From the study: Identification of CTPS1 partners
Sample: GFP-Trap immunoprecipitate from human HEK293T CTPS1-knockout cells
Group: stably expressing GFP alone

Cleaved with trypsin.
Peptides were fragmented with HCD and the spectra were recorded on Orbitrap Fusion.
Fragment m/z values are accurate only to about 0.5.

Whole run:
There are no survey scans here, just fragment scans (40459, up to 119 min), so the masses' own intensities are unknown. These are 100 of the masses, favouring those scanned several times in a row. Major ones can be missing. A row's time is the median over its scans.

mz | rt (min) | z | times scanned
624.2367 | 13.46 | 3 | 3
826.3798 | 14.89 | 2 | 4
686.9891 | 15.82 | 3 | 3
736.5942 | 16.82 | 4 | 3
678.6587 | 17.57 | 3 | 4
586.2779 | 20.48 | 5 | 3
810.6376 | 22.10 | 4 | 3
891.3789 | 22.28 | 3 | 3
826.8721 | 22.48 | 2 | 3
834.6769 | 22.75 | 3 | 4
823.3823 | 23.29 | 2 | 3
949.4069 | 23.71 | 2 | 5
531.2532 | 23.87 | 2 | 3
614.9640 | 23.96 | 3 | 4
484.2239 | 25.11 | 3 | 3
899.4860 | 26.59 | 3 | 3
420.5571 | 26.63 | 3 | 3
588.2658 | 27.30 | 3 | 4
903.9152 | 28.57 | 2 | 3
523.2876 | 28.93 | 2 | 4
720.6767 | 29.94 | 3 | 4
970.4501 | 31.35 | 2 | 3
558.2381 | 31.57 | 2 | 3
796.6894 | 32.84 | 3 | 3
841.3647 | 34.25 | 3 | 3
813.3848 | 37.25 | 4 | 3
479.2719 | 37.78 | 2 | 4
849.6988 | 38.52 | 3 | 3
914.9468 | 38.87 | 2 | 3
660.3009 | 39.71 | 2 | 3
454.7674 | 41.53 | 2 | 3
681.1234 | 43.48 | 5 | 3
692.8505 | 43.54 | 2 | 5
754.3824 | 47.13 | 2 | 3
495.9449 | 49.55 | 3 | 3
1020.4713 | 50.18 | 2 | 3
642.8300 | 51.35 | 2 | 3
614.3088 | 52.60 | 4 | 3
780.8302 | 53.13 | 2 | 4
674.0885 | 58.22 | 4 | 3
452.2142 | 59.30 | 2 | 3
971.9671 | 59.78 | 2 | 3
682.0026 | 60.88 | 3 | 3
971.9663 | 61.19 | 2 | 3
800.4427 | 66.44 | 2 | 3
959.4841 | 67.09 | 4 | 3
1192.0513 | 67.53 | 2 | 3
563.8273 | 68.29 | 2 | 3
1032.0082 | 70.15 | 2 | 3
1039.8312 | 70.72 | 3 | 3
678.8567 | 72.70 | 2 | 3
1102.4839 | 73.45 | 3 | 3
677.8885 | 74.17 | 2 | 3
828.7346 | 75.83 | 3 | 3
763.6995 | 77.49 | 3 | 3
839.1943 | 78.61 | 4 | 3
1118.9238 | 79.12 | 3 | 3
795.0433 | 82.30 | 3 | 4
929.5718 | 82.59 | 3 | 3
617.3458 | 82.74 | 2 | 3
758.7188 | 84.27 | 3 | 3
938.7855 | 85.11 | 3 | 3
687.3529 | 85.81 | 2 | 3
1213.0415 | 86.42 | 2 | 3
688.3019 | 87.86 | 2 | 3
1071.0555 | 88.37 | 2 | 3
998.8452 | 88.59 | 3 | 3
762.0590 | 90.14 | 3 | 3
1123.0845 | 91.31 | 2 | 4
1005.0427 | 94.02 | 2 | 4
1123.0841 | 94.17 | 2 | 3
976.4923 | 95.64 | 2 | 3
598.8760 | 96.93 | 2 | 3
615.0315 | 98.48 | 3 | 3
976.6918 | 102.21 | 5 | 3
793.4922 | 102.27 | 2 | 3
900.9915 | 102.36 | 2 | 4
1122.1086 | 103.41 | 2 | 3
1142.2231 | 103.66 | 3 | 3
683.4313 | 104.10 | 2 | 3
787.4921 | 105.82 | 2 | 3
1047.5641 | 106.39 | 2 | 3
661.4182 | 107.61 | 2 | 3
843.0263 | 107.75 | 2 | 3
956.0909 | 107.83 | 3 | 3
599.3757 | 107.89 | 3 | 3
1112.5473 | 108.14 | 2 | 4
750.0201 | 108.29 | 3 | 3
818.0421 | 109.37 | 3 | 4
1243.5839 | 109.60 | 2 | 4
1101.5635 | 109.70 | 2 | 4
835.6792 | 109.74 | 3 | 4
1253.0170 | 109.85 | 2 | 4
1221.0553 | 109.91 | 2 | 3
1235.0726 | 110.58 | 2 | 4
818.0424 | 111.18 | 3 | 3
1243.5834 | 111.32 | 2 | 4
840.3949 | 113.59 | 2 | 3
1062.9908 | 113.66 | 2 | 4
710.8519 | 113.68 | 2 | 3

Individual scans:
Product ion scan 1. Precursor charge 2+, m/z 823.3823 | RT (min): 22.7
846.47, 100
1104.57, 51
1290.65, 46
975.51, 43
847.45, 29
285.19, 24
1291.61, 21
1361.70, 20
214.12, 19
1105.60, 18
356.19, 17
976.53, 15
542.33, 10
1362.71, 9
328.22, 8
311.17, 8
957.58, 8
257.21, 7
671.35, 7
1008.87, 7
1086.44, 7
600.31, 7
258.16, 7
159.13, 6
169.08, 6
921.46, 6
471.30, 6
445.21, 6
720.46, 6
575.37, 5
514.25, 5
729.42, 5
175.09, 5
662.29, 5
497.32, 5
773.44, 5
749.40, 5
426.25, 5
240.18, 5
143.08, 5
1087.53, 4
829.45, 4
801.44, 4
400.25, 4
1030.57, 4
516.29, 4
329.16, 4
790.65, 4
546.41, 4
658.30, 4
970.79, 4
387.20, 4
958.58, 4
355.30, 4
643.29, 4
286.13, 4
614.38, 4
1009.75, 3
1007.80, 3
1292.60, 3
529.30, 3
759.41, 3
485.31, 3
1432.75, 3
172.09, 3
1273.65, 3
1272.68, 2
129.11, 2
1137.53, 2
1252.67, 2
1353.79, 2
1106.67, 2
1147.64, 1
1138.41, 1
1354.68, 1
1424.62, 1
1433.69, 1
Identified fragments:
- y1 +R, 175.09
- y6, 575.37
- y7 +S, 662.29
- y8 +S, 749.40
- y9 +P, 846.47
- y10 +E, 975.51
- y11 +E, 1104.57
- y12 +W, 1290.65
- y13 +A, 1361.70
- y14 +A, 1432.75
- b2 +AA, 143.08
- b3 +A, 214.12
- b4 +A, 285.19
- b5 +A, 356.19
- b6 +W, 542.33
- b7 +E, 671.35
- y4-NH3, 387.20
- y9-NH3, 829.45
- y10-H2O, 957.58
- y11-H2O, 1086.44
- y12-H2O, 1272.68
- y12-NH3, 1273.65
- a4, 257.21
- a5, 328.22
- a6, 514.25
- a7, 643.29
- imm. W, 159.13
- y9 13C, 847.45
- y10-H2O 13C, 958.58
- y10 13C, 976.53
- y11 13C, 1105.60
- y12 13C, 1291.61
- y13 13C, 1362.71
- y14 13C, 1433.69
Suggested sequence: AAAAAWEEPSSGNGTAR
Confidence in the match: high, 99%
From: Protein RCC2 (RCC2, Q9P258)

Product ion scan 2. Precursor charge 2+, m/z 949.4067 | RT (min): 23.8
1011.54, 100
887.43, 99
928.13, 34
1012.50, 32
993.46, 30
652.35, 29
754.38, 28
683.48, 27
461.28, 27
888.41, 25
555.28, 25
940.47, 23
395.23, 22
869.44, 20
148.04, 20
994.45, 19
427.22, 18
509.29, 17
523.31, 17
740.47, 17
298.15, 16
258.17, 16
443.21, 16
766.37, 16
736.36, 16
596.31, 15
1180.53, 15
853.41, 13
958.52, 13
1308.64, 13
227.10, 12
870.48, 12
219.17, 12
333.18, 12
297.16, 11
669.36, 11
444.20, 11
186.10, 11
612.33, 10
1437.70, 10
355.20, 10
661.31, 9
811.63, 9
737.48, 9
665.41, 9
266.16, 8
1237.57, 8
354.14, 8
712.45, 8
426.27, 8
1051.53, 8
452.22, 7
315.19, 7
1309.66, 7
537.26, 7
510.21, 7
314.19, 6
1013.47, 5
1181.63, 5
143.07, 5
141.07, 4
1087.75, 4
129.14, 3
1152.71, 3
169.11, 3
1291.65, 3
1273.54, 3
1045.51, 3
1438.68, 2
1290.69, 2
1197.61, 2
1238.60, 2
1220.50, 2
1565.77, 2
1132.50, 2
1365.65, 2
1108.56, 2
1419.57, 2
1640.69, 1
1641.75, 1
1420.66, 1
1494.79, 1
Identified fragments:
- y1 +E, 148.04
- y2 +A, 219.17
- y4 +GG, 333.18
- y5 +Q, 461.28
- y7 +AE, 661.31
- y9 +PE, 887.43
- y10 +A, 958.52
- y11 +S, 1045.51
- y12 +S, 1132.50
- y17, 1640.69
- b2 +AA, 143.07
- b3 +D, 258.17
- b4 +P, 355.20
- b5 +P, 452.22
- b6 +A, 523.31
- b7 +E, 652.35
- b8 +N, 766.37
- b9 +S, 853.41
- b11 +SA, 1011.54
- b12 +P, 1108.56
- b13 +E, 1237.57
- b14 +A, 1308.64
- b15 +E, 1437.70
- b16 +Q, 1565.77
- y4-H2O, 315.19
- y5-H2O, 443.21
- y9-H2O, 869.44
- b11-H2O, 993.46
- b13-NH3, 1220.50
- b14-H2O, 1290.69
- b14-NH3, 1291.65
- b15-H2O, 1419.57
- y9-H2O 13C, 870.48
- y9 13C, 888.41
- b11 13C, 1012.50
- b13 13C, 1238.60
- b14 13C, 1309.66
- b15 13C, 1438.68
- y17 13C, 1641.75
Suggested sequence: AADPPAENSSAPEAEQGGAE
Confidence in the match: high, 99%
From: Y-box-binding protein 1 (YBX1, P67809)

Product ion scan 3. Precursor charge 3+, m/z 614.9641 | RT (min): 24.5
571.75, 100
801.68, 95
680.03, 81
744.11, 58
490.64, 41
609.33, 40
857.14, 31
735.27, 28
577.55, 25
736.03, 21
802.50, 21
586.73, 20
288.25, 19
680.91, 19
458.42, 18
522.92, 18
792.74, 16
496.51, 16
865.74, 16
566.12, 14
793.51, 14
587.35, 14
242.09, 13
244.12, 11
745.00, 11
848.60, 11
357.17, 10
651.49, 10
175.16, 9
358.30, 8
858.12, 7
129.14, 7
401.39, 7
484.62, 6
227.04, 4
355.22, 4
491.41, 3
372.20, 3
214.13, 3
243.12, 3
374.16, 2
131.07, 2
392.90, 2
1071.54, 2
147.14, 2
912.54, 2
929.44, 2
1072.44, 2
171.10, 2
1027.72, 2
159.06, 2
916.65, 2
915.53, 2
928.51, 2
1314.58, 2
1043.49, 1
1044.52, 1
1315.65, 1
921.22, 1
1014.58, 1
Identified fragments:
- y1 +R, 175.16
- y2 +L, 288.25
- y6^2+, 401.39
- y7 +N, 915.53
- y7^2+, 458.42
- y8^2+ +E, 522.92
- y9^2+ +K, 586.73
- y10^2+ +E, 651.49
- y11^2+ +G, 680.03
- y12^2+ +Q, 744.11
- y12^3+, 496.51
- y14^2+ +QD, 865.74
- y14^3+, 577.55
- b2 +(+42.01)-AQ, 242.09
- b3 +D, 357.17
- b8, 928.51
- a2, 214.13
- y12-H2O^2+ or y12-NH3^2+, 735.27
- y13-H2O^2+ or y13-NH3^2+, 792.74
- y13^2+ or y6, 801.68
- precursor-H2O^3+, 609.33
Suggested sequence: (+42.01)-AQDQGEKENPMRELR
Confidence in the match: high, 99%
From: Large ribosomal subunit protein uL5 (RPL11, P62913)

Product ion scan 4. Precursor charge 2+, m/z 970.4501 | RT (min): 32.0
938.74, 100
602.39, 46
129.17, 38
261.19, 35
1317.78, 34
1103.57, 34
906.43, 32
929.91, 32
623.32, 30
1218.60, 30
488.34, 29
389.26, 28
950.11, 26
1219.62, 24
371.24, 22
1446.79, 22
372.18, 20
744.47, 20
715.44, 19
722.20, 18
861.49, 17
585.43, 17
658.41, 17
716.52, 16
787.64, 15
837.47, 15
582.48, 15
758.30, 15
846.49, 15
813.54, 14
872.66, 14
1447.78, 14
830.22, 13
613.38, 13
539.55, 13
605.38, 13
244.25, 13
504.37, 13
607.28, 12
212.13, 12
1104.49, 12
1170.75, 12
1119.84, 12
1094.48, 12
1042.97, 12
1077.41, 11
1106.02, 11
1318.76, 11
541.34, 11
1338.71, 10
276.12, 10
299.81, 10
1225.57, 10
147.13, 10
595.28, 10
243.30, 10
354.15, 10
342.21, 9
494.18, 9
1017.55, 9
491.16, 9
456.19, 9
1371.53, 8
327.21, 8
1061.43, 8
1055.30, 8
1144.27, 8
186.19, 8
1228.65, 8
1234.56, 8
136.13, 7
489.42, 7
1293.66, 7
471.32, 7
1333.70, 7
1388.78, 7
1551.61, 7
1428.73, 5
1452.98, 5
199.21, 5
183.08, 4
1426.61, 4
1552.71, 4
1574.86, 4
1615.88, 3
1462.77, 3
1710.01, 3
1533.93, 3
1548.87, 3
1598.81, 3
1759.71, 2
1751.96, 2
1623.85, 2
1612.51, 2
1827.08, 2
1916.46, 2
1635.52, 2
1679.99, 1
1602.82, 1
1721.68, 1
Identified fragments:
- y1 +K, 147.13
- y2 +N, 261.19
- y3 +Q, 389.26
- y4 +V, 488.34
- y5 +N, 602.39
- y6 +L, 715.44
- y7 +M, 846.49
- y9 +EQ, 1103.57
- y10 +D, 1218.60
- y11 +V, 1317.78
- y12 +E, 1446.79
- y13 +K, 1574.86
- y14^2+ +M(+15.99), 861.49
- b4, 494.18
- b5 +E, 623.32
- b7 +VD, 837.47
- b9 +EQ, 1094.48
- b10 +M, 1225.57
- b10^2+, 613.38
- b11 +L, 1338.71
- b13 +NV, 1551.61
- y1-H2O, 129.17
- y2-NH3, 244.25
- y3-H2O, 371.24
- y4-NH3, 471.32
- y5-NH3, 585.43
- y12-H2O, 1428.73
- b5-H2O, 605.38
- b9-NH3, 1077.41
- a5, 595.28
- y4 13C, 489.42
- y9 13C, 1104.49
- y10 13C, 1219.62
- y11 13C, 1318.76
- y12 13C, 1447.78
- b13 13C, 1552.71
Suggested sequence: MSM(+15.99)KEVDEQMLNVQNK
Confidence in the match: fairly high, 90%
Alternative assignments: M(+15.99)SMKEVDEQMLNVQNK (very low, 5%)
These differ only in where the modification sits.
From: Tubulin beta chain (TUBB, P07437) (or a close relative)

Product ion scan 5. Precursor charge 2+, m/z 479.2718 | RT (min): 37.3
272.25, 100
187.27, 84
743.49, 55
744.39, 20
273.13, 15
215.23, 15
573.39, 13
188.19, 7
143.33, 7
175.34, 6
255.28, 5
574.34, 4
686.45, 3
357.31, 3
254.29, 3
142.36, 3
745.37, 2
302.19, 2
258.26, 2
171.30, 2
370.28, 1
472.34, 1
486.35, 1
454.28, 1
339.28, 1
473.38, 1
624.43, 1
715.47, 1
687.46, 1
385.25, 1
Identified fragments:
- y1 +R, 175.34
- y5, 573.39
- y7 +GI, 743.49
- b2 +TI, 215.23
- b5 +GIS, 472.34
- a2, 187.27
- a4, 357.31
- y2 or b3, 272.25
- y5 13C, 574.34
- y7 13C, 744.39
Suggested sequence: TIGISVDPR
Confidence in the match: high, 99%
From: Large ribosomal subunit protein eL13 (RPL13, P26373)

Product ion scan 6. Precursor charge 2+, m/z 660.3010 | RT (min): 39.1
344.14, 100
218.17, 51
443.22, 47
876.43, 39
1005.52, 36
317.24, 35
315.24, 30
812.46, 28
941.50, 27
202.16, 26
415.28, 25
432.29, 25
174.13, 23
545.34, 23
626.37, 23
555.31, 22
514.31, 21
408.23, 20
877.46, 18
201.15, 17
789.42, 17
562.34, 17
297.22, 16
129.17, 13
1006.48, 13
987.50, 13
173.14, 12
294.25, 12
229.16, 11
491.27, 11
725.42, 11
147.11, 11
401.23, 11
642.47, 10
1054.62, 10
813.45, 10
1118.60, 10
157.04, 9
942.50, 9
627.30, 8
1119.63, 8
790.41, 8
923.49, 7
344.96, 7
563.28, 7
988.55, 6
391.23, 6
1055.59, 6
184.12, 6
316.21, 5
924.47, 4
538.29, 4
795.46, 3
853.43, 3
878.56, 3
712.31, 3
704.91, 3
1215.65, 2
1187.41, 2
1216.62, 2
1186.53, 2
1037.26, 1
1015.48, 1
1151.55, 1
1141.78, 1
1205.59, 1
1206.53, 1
Identified fragments:
- y1 +K, 147.11
- y2 +M(+15.99), 294.25
- y3 +N, 408.23
- y4 +F, 555.31
- y5 +A, 626.37
- y6 +Y, 789.42
- y7 +S, 876.43
- y8 +E, 1005.52
- y9 +L, 1118.60
- y10 +S, 1205.59
- b2 +NS, 202.16
- b3 +L, 315.24
- y1-H2O, 129.17
- y3-NH3, 391.23
- y4-NH3, 538.29
- y8-H2O, 987.50
- b2-H2O, 184.12
- b3-H2O, 297.22
- b5-NH3, 514.31
- a2, 174.13
- y5 13C, 627.30
- y6 13C, 790.41
- y7 13C, 877.46
- y8 13C, 1006.48
- y9 13C, 1119.63
Suggested sequence: NSLESYAFNM(+15.99)K
Confidence in the match: high, 99%
From: Heat shock cognate 71 kDa protein (HSPA8, P11142)

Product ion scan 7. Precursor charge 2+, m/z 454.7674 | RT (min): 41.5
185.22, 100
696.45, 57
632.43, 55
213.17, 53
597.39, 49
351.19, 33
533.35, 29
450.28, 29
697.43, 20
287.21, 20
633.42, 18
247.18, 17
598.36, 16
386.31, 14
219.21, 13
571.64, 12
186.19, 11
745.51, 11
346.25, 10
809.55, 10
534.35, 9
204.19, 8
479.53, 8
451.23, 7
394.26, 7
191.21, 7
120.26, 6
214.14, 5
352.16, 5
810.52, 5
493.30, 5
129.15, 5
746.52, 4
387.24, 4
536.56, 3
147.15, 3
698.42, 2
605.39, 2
Identified fragments:
- y1 +K, 147.15
- y2 +G, 204.19
- y3 +M(+15.99), 351.19
- y4 +V, 450.28
- y5 +F, 597.39
- y6 +V, 696.45
- y7 +L, 809.55
- b2 +VL, 213.17
- y1-H2O, 129.15
- a2, 185.22
- imm. F, 120.26
- y3 13C, 352.16
- y4 13C, 451.23
- y5 13C, 598.36
- y6 13C, 697.43
- y7 13C, 810.52
Suggested sequence: VLVFVM(+15.99)GK
Confidence in the match: high, 99%
From: Profilin-2 (PFN2, P35080)

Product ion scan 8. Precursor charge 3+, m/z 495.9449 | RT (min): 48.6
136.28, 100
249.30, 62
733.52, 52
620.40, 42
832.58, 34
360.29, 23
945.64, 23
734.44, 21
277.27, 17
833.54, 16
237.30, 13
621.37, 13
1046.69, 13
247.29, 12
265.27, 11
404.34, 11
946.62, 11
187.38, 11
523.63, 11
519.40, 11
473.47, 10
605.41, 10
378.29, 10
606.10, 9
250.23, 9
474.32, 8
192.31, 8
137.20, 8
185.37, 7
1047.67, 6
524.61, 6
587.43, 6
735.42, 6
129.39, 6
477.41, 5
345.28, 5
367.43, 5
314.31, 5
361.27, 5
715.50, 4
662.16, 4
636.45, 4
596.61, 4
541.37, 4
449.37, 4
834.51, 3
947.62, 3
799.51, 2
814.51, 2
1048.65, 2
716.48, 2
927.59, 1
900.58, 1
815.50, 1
Identified fragments:
- y3 +KEK, 404.34
- y4 +D, 519.40
- y5 +T, 620.40
- y6 +I, 733.52
- y6^2+, 367.43
- y7 +V, 832.58
- y8 +L, 945.64
- y8^2+, 473.47
- y9 +T, 1046.69
- y10^2+ +Y, 605.41
- b2 +YL, 277.27
- b4 +YT, 541.37
- b10^2+, 606.10
- y6-H2O, 715.50
- y7-H2O, 814.51
- y10-H2O^2+, 596.61
- b5-H2O, 636.45
- a2, 249.30
- imm. Y, 136.28
- y5 13C, 621.37
- y6-H2O 13C, 716.48
- y6 13C, 734.44
- y7-H2O 13C, 815.50
- y7 13C, 833.54
- y8 13C, 946.62
- y9 13C, 1047.67
Suggested sequence: YLYTLVITDKEK
Confidence in the match: high, 99%
From: Large ribosomal subunit protein eL38 (RPL38, P63173)

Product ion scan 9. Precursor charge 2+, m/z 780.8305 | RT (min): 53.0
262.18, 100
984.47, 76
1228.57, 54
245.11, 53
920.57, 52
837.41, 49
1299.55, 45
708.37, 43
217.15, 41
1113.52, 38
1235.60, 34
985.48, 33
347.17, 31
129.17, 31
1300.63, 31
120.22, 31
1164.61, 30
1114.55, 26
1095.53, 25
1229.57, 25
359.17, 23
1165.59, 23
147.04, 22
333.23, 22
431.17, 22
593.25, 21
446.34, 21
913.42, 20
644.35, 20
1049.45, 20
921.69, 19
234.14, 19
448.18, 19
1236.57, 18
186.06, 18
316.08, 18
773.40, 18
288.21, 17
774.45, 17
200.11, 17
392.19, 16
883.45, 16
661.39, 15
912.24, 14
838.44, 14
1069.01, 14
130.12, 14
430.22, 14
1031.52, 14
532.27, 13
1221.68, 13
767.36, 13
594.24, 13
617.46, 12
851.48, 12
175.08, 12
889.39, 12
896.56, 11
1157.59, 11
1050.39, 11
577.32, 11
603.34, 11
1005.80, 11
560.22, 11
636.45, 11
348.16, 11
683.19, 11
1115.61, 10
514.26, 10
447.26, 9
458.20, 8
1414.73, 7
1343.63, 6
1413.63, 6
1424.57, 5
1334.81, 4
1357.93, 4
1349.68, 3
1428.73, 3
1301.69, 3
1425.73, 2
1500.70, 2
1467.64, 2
Identified fragments:
- y1 +K, 147.04
- y3 +AE, 347.17
- y4 +V, 446.34
- y5 +M(+15.99), 593.25
- y6 +D, 708.37
- y7 +E, 837.41
- y8 +F, 984.47
- y9 +E, 1113.52
- y10 +D, 1228.57
- y11 +A, 1299.55
- y12 +N, 1413.63
- b2 +FN, 262.18
- b3 +A, 333.23
- b4 +D, 448.18
- b5 +E, 577.32
- b12, 1414.73
- y1-H2O, 129.17
- y9-H2O, 1095.53
- b2-NH3, 245.11
- b3-NH3, 316.08
- b4-H2O, 430.22
- b4-NH3, 431.17
- b5-NH3, 560.22
- a2, 234.14
- y4 13C, 447.26
- y7 13C, 838.44
- y8 13C, 985.48
- y9 13C, 1114.55
- y10 13C, 1229.57
- y11 13C, 1300.63
Suggested sequence: FNADEFEDM(+15.99)VAEK
Confidence in the match: high, 99%
From: Large ribosomal subunit protein uL16 (RPL10, P27635)

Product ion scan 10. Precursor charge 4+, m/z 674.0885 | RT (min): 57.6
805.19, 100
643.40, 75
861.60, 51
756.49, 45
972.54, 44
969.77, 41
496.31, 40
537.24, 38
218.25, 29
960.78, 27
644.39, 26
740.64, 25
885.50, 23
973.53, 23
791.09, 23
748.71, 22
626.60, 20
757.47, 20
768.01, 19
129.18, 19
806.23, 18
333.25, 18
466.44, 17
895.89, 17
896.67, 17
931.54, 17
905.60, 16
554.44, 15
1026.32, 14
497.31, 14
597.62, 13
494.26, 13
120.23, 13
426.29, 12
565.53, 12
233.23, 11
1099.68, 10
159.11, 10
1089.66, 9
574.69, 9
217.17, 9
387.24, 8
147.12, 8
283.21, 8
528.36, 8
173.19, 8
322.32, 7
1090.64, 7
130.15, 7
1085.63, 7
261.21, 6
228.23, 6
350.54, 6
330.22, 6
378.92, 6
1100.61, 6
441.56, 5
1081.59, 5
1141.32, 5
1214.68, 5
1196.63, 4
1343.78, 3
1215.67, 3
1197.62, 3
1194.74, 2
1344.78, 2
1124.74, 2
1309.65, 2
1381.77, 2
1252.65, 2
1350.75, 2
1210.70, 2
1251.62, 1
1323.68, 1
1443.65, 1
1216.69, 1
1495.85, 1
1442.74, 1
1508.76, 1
Identified fragments:
- y1 +K, 147.12
- y2 +A, 218.25
- y3 +D, 333.25
- y4 +Y, 496.31
- y5 +F, 643.40
- y5^2+, 322.32
- y6 +L, 756.49
- y6^2+, 378.92
- y7 +E, 885.50
- y8 +S, 972.54
- y9 +I, 1085.63
- y10 +E, 1214.68
- y11 +E, 1343.78
- y12 +V, 1442.74
- y19^2+, 1141.32
- b2 +IN, 228.23
- b5 +GKD, 528.36
- b11, 1251.62
- b11^2+, 626.60
- b12 +V, 1350.75
- b13^2+ +E, 740.64
- b13^3+, 494.26
- b14^2+ +E, 805.19
- b14^3+, 537.24
- b15^2+ +I, 861.60
- b15^3+, 574.69
- b17^2+ +SE, 969.77
- b18^2+ +L, 1026.32
- b19^2+ +F, 1099.68
- y1-H2O, 129.18
- b17-H2O^2+, 960.78
- imm. F, 120.23
- y4 13C, 497.31
- y5 13C, 644.39
- y6 13C, 757.47
- y8 13C, 973.53
- y10 13C, 1215.67
- y11 13C, 1344.78
Suggested sequence: INGKDSIEKEHVEEISELFYDAK
Confidence in the match: high, 99%
From: RuvB-like 1 (RUVBL1, Q9Y265)

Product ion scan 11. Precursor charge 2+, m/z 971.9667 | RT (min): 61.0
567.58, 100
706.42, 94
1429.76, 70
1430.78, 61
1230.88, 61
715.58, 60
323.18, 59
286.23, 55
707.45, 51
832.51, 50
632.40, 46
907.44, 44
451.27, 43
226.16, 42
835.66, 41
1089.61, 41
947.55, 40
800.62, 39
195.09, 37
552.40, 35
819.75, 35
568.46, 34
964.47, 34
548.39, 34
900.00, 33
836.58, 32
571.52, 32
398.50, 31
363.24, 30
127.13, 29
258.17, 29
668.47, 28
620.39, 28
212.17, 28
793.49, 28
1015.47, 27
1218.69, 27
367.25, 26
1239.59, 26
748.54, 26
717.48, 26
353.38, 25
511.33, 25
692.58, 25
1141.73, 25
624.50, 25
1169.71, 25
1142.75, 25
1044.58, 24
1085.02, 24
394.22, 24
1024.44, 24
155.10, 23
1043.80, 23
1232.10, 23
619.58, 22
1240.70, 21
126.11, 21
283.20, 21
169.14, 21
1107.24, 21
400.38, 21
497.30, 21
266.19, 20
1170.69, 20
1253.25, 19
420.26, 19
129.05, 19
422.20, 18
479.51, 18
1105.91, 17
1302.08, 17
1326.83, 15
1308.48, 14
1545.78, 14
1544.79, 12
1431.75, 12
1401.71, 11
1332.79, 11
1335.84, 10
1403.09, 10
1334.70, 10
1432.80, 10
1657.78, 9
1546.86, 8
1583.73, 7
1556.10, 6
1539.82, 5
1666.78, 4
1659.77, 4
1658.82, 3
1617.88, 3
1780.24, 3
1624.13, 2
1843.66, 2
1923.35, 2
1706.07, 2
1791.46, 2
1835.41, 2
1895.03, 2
Identified fragments:
- y6, 632.40
- y10, 1089.61
- y11 +E, 1218.69
- y12 +N, 1332.79
- y13 +P, 1429.76
- y13^2+, 715.58
- y14 +D, 1544.79
- y15 +L, 1657.78
- b2 +VW, 286.23
- a2, 258.17
- a14, 1539.82
- y13 13C, 1430.78
- y14 13C, 1545.78
- y15 13C, 1658.82
Suggested sequence: VWLDPNETNEIANANSR
Confidence in the match: high, 99%
From: Large ribosomal subunit protein eL19 (RPL19, P84098)

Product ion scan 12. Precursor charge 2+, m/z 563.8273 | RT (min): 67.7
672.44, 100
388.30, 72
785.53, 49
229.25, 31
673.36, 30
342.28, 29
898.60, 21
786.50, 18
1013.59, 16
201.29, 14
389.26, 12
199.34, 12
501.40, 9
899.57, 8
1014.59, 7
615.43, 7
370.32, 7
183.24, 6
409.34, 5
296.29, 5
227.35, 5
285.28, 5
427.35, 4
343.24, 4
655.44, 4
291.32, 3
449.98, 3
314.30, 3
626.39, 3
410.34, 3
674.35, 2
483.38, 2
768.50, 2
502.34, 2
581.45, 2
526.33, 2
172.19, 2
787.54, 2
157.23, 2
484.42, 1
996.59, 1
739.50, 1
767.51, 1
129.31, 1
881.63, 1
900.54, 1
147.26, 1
Identified fragments:
- y1 +K, 147.26
- y3 +GS, 291.32
- y4 +P, 388.30
- y5 +L, 501.40
- y6 +N, 615.43
- y7 +G, 672.44
- y8 +L, 785.53
- y9 +L, 898.60
- y9^2+, 449.98
- y10 +D, 1013.59
- b2 +LD, 229.25
- b3 +L, 342.28
- b6 +LGN, 626.39
- b7 +L, 739.50
- y4-H2O, 370.32
- y5-H2O, 483.38
- y7-NH3, 655.44
- y8-H2O, 767.51
- y8-NH3, 768.50
- a2, 201.29
- a3, 314.30
- a4, 427.35
- y4 13C, 389.26
- y5 13C, 502.34
- y7 13C, 673.36
- y8 13C, 786.50
- y9 13C, 899.57
- y10 13C, 1014.59
Suggested sequence: LDLLGNLPGSK
Confidence in the match: high, 99%
From: Proliferation marker protein Ki-67 (MKI67, P46013)

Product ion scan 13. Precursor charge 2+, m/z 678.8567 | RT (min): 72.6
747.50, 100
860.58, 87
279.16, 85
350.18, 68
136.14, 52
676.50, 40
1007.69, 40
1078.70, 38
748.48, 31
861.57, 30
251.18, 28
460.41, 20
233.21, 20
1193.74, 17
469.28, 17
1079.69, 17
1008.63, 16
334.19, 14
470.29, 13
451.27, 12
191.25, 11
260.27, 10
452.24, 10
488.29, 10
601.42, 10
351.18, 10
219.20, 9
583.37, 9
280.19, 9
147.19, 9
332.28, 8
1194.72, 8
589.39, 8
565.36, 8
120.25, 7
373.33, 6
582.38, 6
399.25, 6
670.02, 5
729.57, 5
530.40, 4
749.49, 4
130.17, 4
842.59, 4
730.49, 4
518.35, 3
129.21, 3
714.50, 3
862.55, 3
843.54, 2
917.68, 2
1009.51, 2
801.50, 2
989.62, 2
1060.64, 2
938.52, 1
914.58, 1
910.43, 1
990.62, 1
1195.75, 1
Identified fragments:
- y1 +K, 147.19
- y2 +I, 260.27
- y3 +L, 373.33
- y4 +S, 460.41
- y5 +E, 589.39
- y6 +S, 676.50
- y7 +A, 747.50
- y8 +L, 860.58
- y9 +F, 1007.69
- y10 +A, 1078.70
- y11 +D, 1193.74
- b2 +YD, 279.16
- b3 +A, 350.18
- y1-H2O, 129.21
- y1-NH3, 130.17
- y7-H2O, 729.57
- y8-H2O, 842.59
- y9-H2O, 989.62
- y10-H2O, 1060.64
- b3-H2O, 332.28
- a2, 251.18
- a4, 469.28
- a5, 582.38
- precursor-H2O^2+, 670.02
- imm. F, 120.25
- b3 13C, 351.18
- y7 13C, 748.48
- y8 13C, 861.57
- y9 13C, 1008.63
- y10 13C, 1079.69
- y11 13C, 1194.72
Suggested sequence: YDAFLASESLIK
Confidence in the match: high, 99%
From: Large ribosomal subunit protein uL1 (RPL10A, P62906)

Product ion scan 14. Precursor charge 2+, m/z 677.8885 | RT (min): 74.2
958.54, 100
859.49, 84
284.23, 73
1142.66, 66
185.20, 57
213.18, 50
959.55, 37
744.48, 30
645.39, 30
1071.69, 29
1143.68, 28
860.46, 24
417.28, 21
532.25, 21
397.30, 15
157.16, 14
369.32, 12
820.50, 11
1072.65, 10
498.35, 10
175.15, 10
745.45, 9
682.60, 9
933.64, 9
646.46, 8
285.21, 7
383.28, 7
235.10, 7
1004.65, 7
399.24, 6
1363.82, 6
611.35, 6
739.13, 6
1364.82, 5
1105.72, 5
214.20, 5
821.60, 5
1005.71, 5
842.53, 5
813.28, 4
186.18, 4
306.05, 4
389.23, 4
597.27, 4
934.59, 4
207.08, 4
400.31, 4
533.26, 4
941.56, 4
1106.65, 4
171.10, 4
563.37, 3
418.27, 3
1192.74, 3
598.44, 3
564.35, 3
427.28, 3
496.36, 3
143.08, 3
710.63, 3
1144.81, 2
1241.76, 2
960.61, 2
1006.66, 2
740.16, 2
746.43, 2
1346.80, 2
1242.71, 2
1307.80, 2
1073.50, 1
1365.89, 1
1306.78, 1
Identified fragments:
- y1 +R, 175.15
- y3 +QN, 417.28
- y4 +D, 532.25
- y5 +I, 645.39
- y6 +V, 744.48
- y7 +D, 859.49
- y8 +V, 958.54
- y9 +I, 1071.69
- y10 +A, 1142.66
- y11 +V, 1241.76
- b2 +LV, 213.18
- b3 +A, 284.23
- b4 +I, 397.30
- b5 +V, 496.36
- b6 +D, 611.35
- b7 +V, 710.63
- y1-H2O, 157.16
- y3-H2O, 399.24
- y7-NH3, 842.53
- y8-NH3, 941.56
- a2, 185.20
- a4, 369.32
- y3 13C, 418.27
- y4 13C, 533.26
- y5 13C, 646.46
- y6 13C, 745.45
- y7 13C, 860.46
- y8 13C, 959.55
- y9 13C, 1072.65
- y10 13C, 1143.68
- y11 13C, 1242.71
Suggested sequence: LVAIVDVIDQNR
Confidence in the match: high, 99%
From: Large ribosomal subunit protein eL14 (RPL14, P50914)

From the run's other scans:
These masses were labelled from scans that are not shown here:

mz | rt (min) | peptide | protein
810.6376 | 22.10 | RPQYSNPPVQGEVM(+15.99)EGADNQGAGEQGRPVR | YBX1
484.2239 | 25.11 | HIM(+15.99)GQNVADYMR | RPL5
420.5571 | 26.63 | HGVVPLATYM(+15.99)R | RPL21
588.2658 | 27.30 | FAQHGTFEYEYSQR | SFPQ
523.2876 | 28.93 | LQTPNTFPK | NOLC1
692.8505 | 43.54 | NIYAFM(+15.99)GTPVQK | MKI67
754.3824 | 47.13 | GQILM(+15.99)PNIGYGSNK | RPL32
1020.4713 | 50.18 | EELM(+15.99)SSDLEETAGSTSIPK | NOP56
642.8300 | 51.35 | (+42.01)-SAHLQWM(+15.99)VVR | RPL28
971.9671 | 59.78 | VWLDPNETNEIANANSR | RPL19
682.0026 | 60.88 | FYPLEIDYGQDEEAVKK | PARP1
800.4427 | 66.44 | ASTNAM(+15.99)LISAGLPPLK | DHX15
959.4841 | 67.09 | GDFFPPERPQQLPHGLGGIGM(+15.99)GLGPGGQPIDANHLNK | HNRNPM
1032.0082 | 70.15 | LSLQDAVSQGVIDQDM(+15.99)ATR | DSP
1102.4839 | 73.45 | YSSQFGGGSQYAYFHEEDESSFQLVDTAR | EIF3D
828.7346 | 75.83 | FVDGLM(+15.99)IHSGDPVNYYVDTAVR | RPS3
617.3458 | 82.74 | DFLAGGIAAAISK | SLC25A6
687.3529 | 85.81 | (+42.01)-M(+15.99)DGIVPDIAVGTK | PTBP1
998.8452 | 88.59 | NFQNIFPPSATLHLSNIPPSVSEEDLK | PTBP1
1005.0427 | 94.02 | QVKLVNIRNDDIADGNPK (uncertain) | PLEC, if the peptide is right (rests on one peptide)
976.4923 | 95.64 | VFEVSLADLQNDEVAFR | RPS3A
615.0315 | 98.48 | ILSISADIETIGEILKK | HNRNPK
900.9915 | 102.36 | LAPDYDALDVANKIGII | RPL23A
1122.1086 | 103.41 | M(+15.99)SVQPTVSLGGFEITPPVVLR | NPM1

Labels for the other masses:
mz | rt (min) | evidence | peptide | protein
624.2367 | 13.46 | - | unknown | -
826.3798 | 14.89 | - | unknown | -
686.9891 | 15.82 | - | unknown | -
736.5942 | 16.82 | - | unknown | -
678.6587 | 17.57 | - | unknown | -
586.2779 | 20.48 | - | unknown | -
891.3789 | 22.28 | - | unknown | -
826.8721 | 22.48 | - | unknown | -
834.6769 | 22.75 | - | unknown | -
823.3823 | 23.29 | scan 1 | AAAAAWEEPSSGNGTAR | RCC2
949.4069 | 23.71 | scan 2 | AADPPAENSSAPEAEQGGAE | YBX1
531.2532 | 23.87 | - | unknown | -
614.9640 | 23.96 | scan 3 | (+42.01)-AQDQGEKENPMRELR | RPL11
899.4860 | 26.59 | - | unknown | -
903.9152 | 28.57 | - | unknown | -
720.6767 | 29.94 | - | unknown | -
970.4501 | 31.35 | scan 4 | MSM(+15.99)KEVDEQMLNVQNK (site uncertain) | TUBB (or a close relative)
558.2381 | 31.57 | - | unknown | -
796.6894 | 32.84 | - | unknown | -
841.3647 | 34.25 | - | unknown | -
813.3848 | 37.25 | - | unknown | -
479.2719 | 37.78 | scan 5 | TIGISVDPR | RPL13
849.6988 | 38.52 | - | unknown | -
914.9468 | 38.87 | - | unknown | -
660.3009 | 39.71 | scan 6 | NSLESYAFNM(+15.99)K | HSPA8
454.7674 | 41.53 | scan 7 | VLVFVM(+15.99)GK | PFN2
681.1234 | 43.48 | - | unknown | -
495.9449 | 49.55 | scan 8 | YLYTLVITDKEK | RPL38
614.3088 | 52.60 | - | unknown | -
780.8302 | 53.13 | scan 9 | FNADEFEDM(+15.99)VAEK | RPL10
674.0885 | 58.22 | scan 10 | INGKDSIEKEHVEEISELFYDAK | RUVBL1
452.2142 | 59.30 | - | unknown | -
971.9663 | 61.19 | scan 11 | VWLDPNETNEIANANSR | RPL19
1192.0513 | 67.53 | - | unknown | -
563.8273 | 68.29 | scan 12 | LDLLGNLPGSK | MKI67
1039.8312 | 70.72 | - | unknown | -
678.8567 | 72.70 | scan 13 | YDAFLASESLIK | RPL10A
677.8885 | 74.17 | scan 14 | LVAIVDVIDQNR | RPL14
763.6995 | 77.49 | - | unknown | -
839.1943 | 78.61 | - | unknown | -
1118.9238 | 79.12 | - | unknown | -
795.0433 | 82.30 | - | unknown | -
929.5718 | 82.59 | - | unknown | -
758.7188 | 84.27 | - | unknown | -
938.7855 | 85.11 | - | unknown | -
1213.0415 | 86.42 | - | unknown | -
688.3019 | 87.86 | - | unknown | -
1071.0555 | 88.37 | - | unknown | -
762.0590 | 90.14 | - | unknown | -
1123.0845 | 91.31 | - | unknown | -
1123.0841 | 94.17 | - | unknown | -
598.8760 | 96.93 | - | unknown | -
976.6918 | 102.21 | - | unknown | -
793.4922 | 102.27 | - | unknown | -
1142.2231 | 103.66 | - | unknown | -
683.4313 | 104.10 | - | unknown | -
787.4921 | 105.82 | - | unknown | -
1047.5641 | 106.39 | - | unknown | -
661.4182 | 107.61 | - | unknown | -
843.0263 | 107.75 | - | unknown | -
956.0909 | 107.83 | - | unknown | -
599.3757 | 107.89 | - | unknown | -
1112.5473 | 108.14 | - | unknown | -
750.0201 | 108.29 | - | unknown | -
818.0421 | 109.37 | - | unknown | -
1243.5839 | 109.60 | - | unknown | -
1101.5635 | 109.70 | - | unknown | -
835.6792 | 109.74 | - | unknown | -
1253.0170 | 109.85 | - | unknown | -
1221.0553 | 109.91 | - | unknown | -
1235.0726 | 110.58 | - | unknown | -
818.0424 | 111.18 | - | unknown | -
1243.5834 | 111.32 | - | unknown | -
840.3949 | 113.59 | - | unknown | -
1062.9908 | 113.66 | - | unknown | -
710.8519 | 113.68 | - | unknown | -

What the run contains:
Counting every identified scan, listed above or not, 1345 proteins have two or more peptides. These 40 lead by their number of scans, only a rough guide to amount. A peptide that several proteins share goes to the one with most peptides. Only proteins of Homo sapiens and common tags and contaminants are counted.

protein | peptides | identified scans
Non-POU domain-containing octamer-binding protein (NONO, Q15233) | 36 | 260
Proliferation marker protein Ki-67 (MKI67, P46013) | 117 | 210
Splicing factor, proline- and glutamine-rich (SFPQ, P23246) | 41 | 171
Heterogeneous nuclear ribonucleoprotein M (HNRNPM, P52272) | 24 | 150
Nucleophosmin (NPM1, P06748) | 13 | 103
Nucleolin (NCL, P19338) | 39 | 100
DNA topoisomerase 2-alpha (TOP2A, P11388) | 46 | 96
Tubulin beta chain (TUBB, P07437) | 22 | 94
Heat shock cognate 71 kDa protein (HSPA8, P11142) | 35 | 85
Crk-like protein (CRKL, P46109) | 26 | 82
Fatty acid synthase (FASN, P49327) | 54 | 72
Large ribosomal subunit protein uL3 (RPL3, P39023) | 16 | 71
Keratin, type I cytoskeletal 10 (KRT10, P13645), a common contaminant | 24 | 66
Poly [ADP-ribose] polymerase 1 (PARP1, P09874) | 35 | 62
Probable ATP-dependent RNA helicase DDX5 (DDX5, P17844) | 29 | 60
Heterogeneous nuclear ribonucleoproteins A2/B1 (HNRNPA2B1, P22626) | 24 | 60
Ras GTPase-activating protein-binding protein 1 (G3BP1, Q13283) | 20 | 58
Small ribosomal subunit protein uS3 (RPS3, P23396) | 22 | 57
Polyadenylate-binding protein 1 (PABPC1, P11940) | 26 | 56
Far upstream element-binding protein 2 (KHSRP, Q92945) | 24 | 56
Large ribosomal subunit protein uL4 (RPL4, P36578) | 22 | 55
Keratin, type I cytoskeletal 9 (KRT9, P35527), a common contaminant | 21 | 54
Desmoplakin (DSP, P15924) | 41 | 52
Large ribosomal subunit protein uL18 (RPL5, P46777) | 10 | 50
Nucleolar RNA helicase 2 (DDX21, Q9NR30) | 31 | 48
Poly(rC)-binding protein 1 (PCBP1, Q15365) | 12 | 48
ATP-dependent RNA helicase A (DHX9, Q08211) | 24 | 46
Nucleolar protein 56 (NOP56, O00567) | 21 | 45
Large ribosomal subunit protein uL1 (RPL10A, P62906) | 16 | 43
DNA-dependent protein kinase catalytic subunit (PRKDC, P78527) | 38 | 41
Heat shock 70 kDa protein 1A (HSPA1A, P0DMV8) | 23 | 40
60 kDa heat shock protein, mitochondrial (HSPD1, P10809) | 22 | 40
Tubulin alpha-1A chain (TUBA1A, Q71U36) (or a close relative) | 19 | 40
Small ribosomal subunit protein eS1 (RPS3A, P61247) | 13 | 40
Large ribosomal subunit protein eL21 (RPL21, P46778) | 9 | 40
Mediator of DNA damage checkpoint protein 1 (MDC1, Q14676) | 30 | 39
RNA-binding protein FXR1 (FXR1, P51114) | 26 | 39
Keratin, type II cytoskeletal 1 (KRT1, P04264), a common contaminant | 26 | 39
Heterogeneous nuclear ribonucleoprotein K (HNRNPK, P61978) | 19 | 39
Small ribosomal subunit protein eS17 (RPS17, P08708) | 6 | 39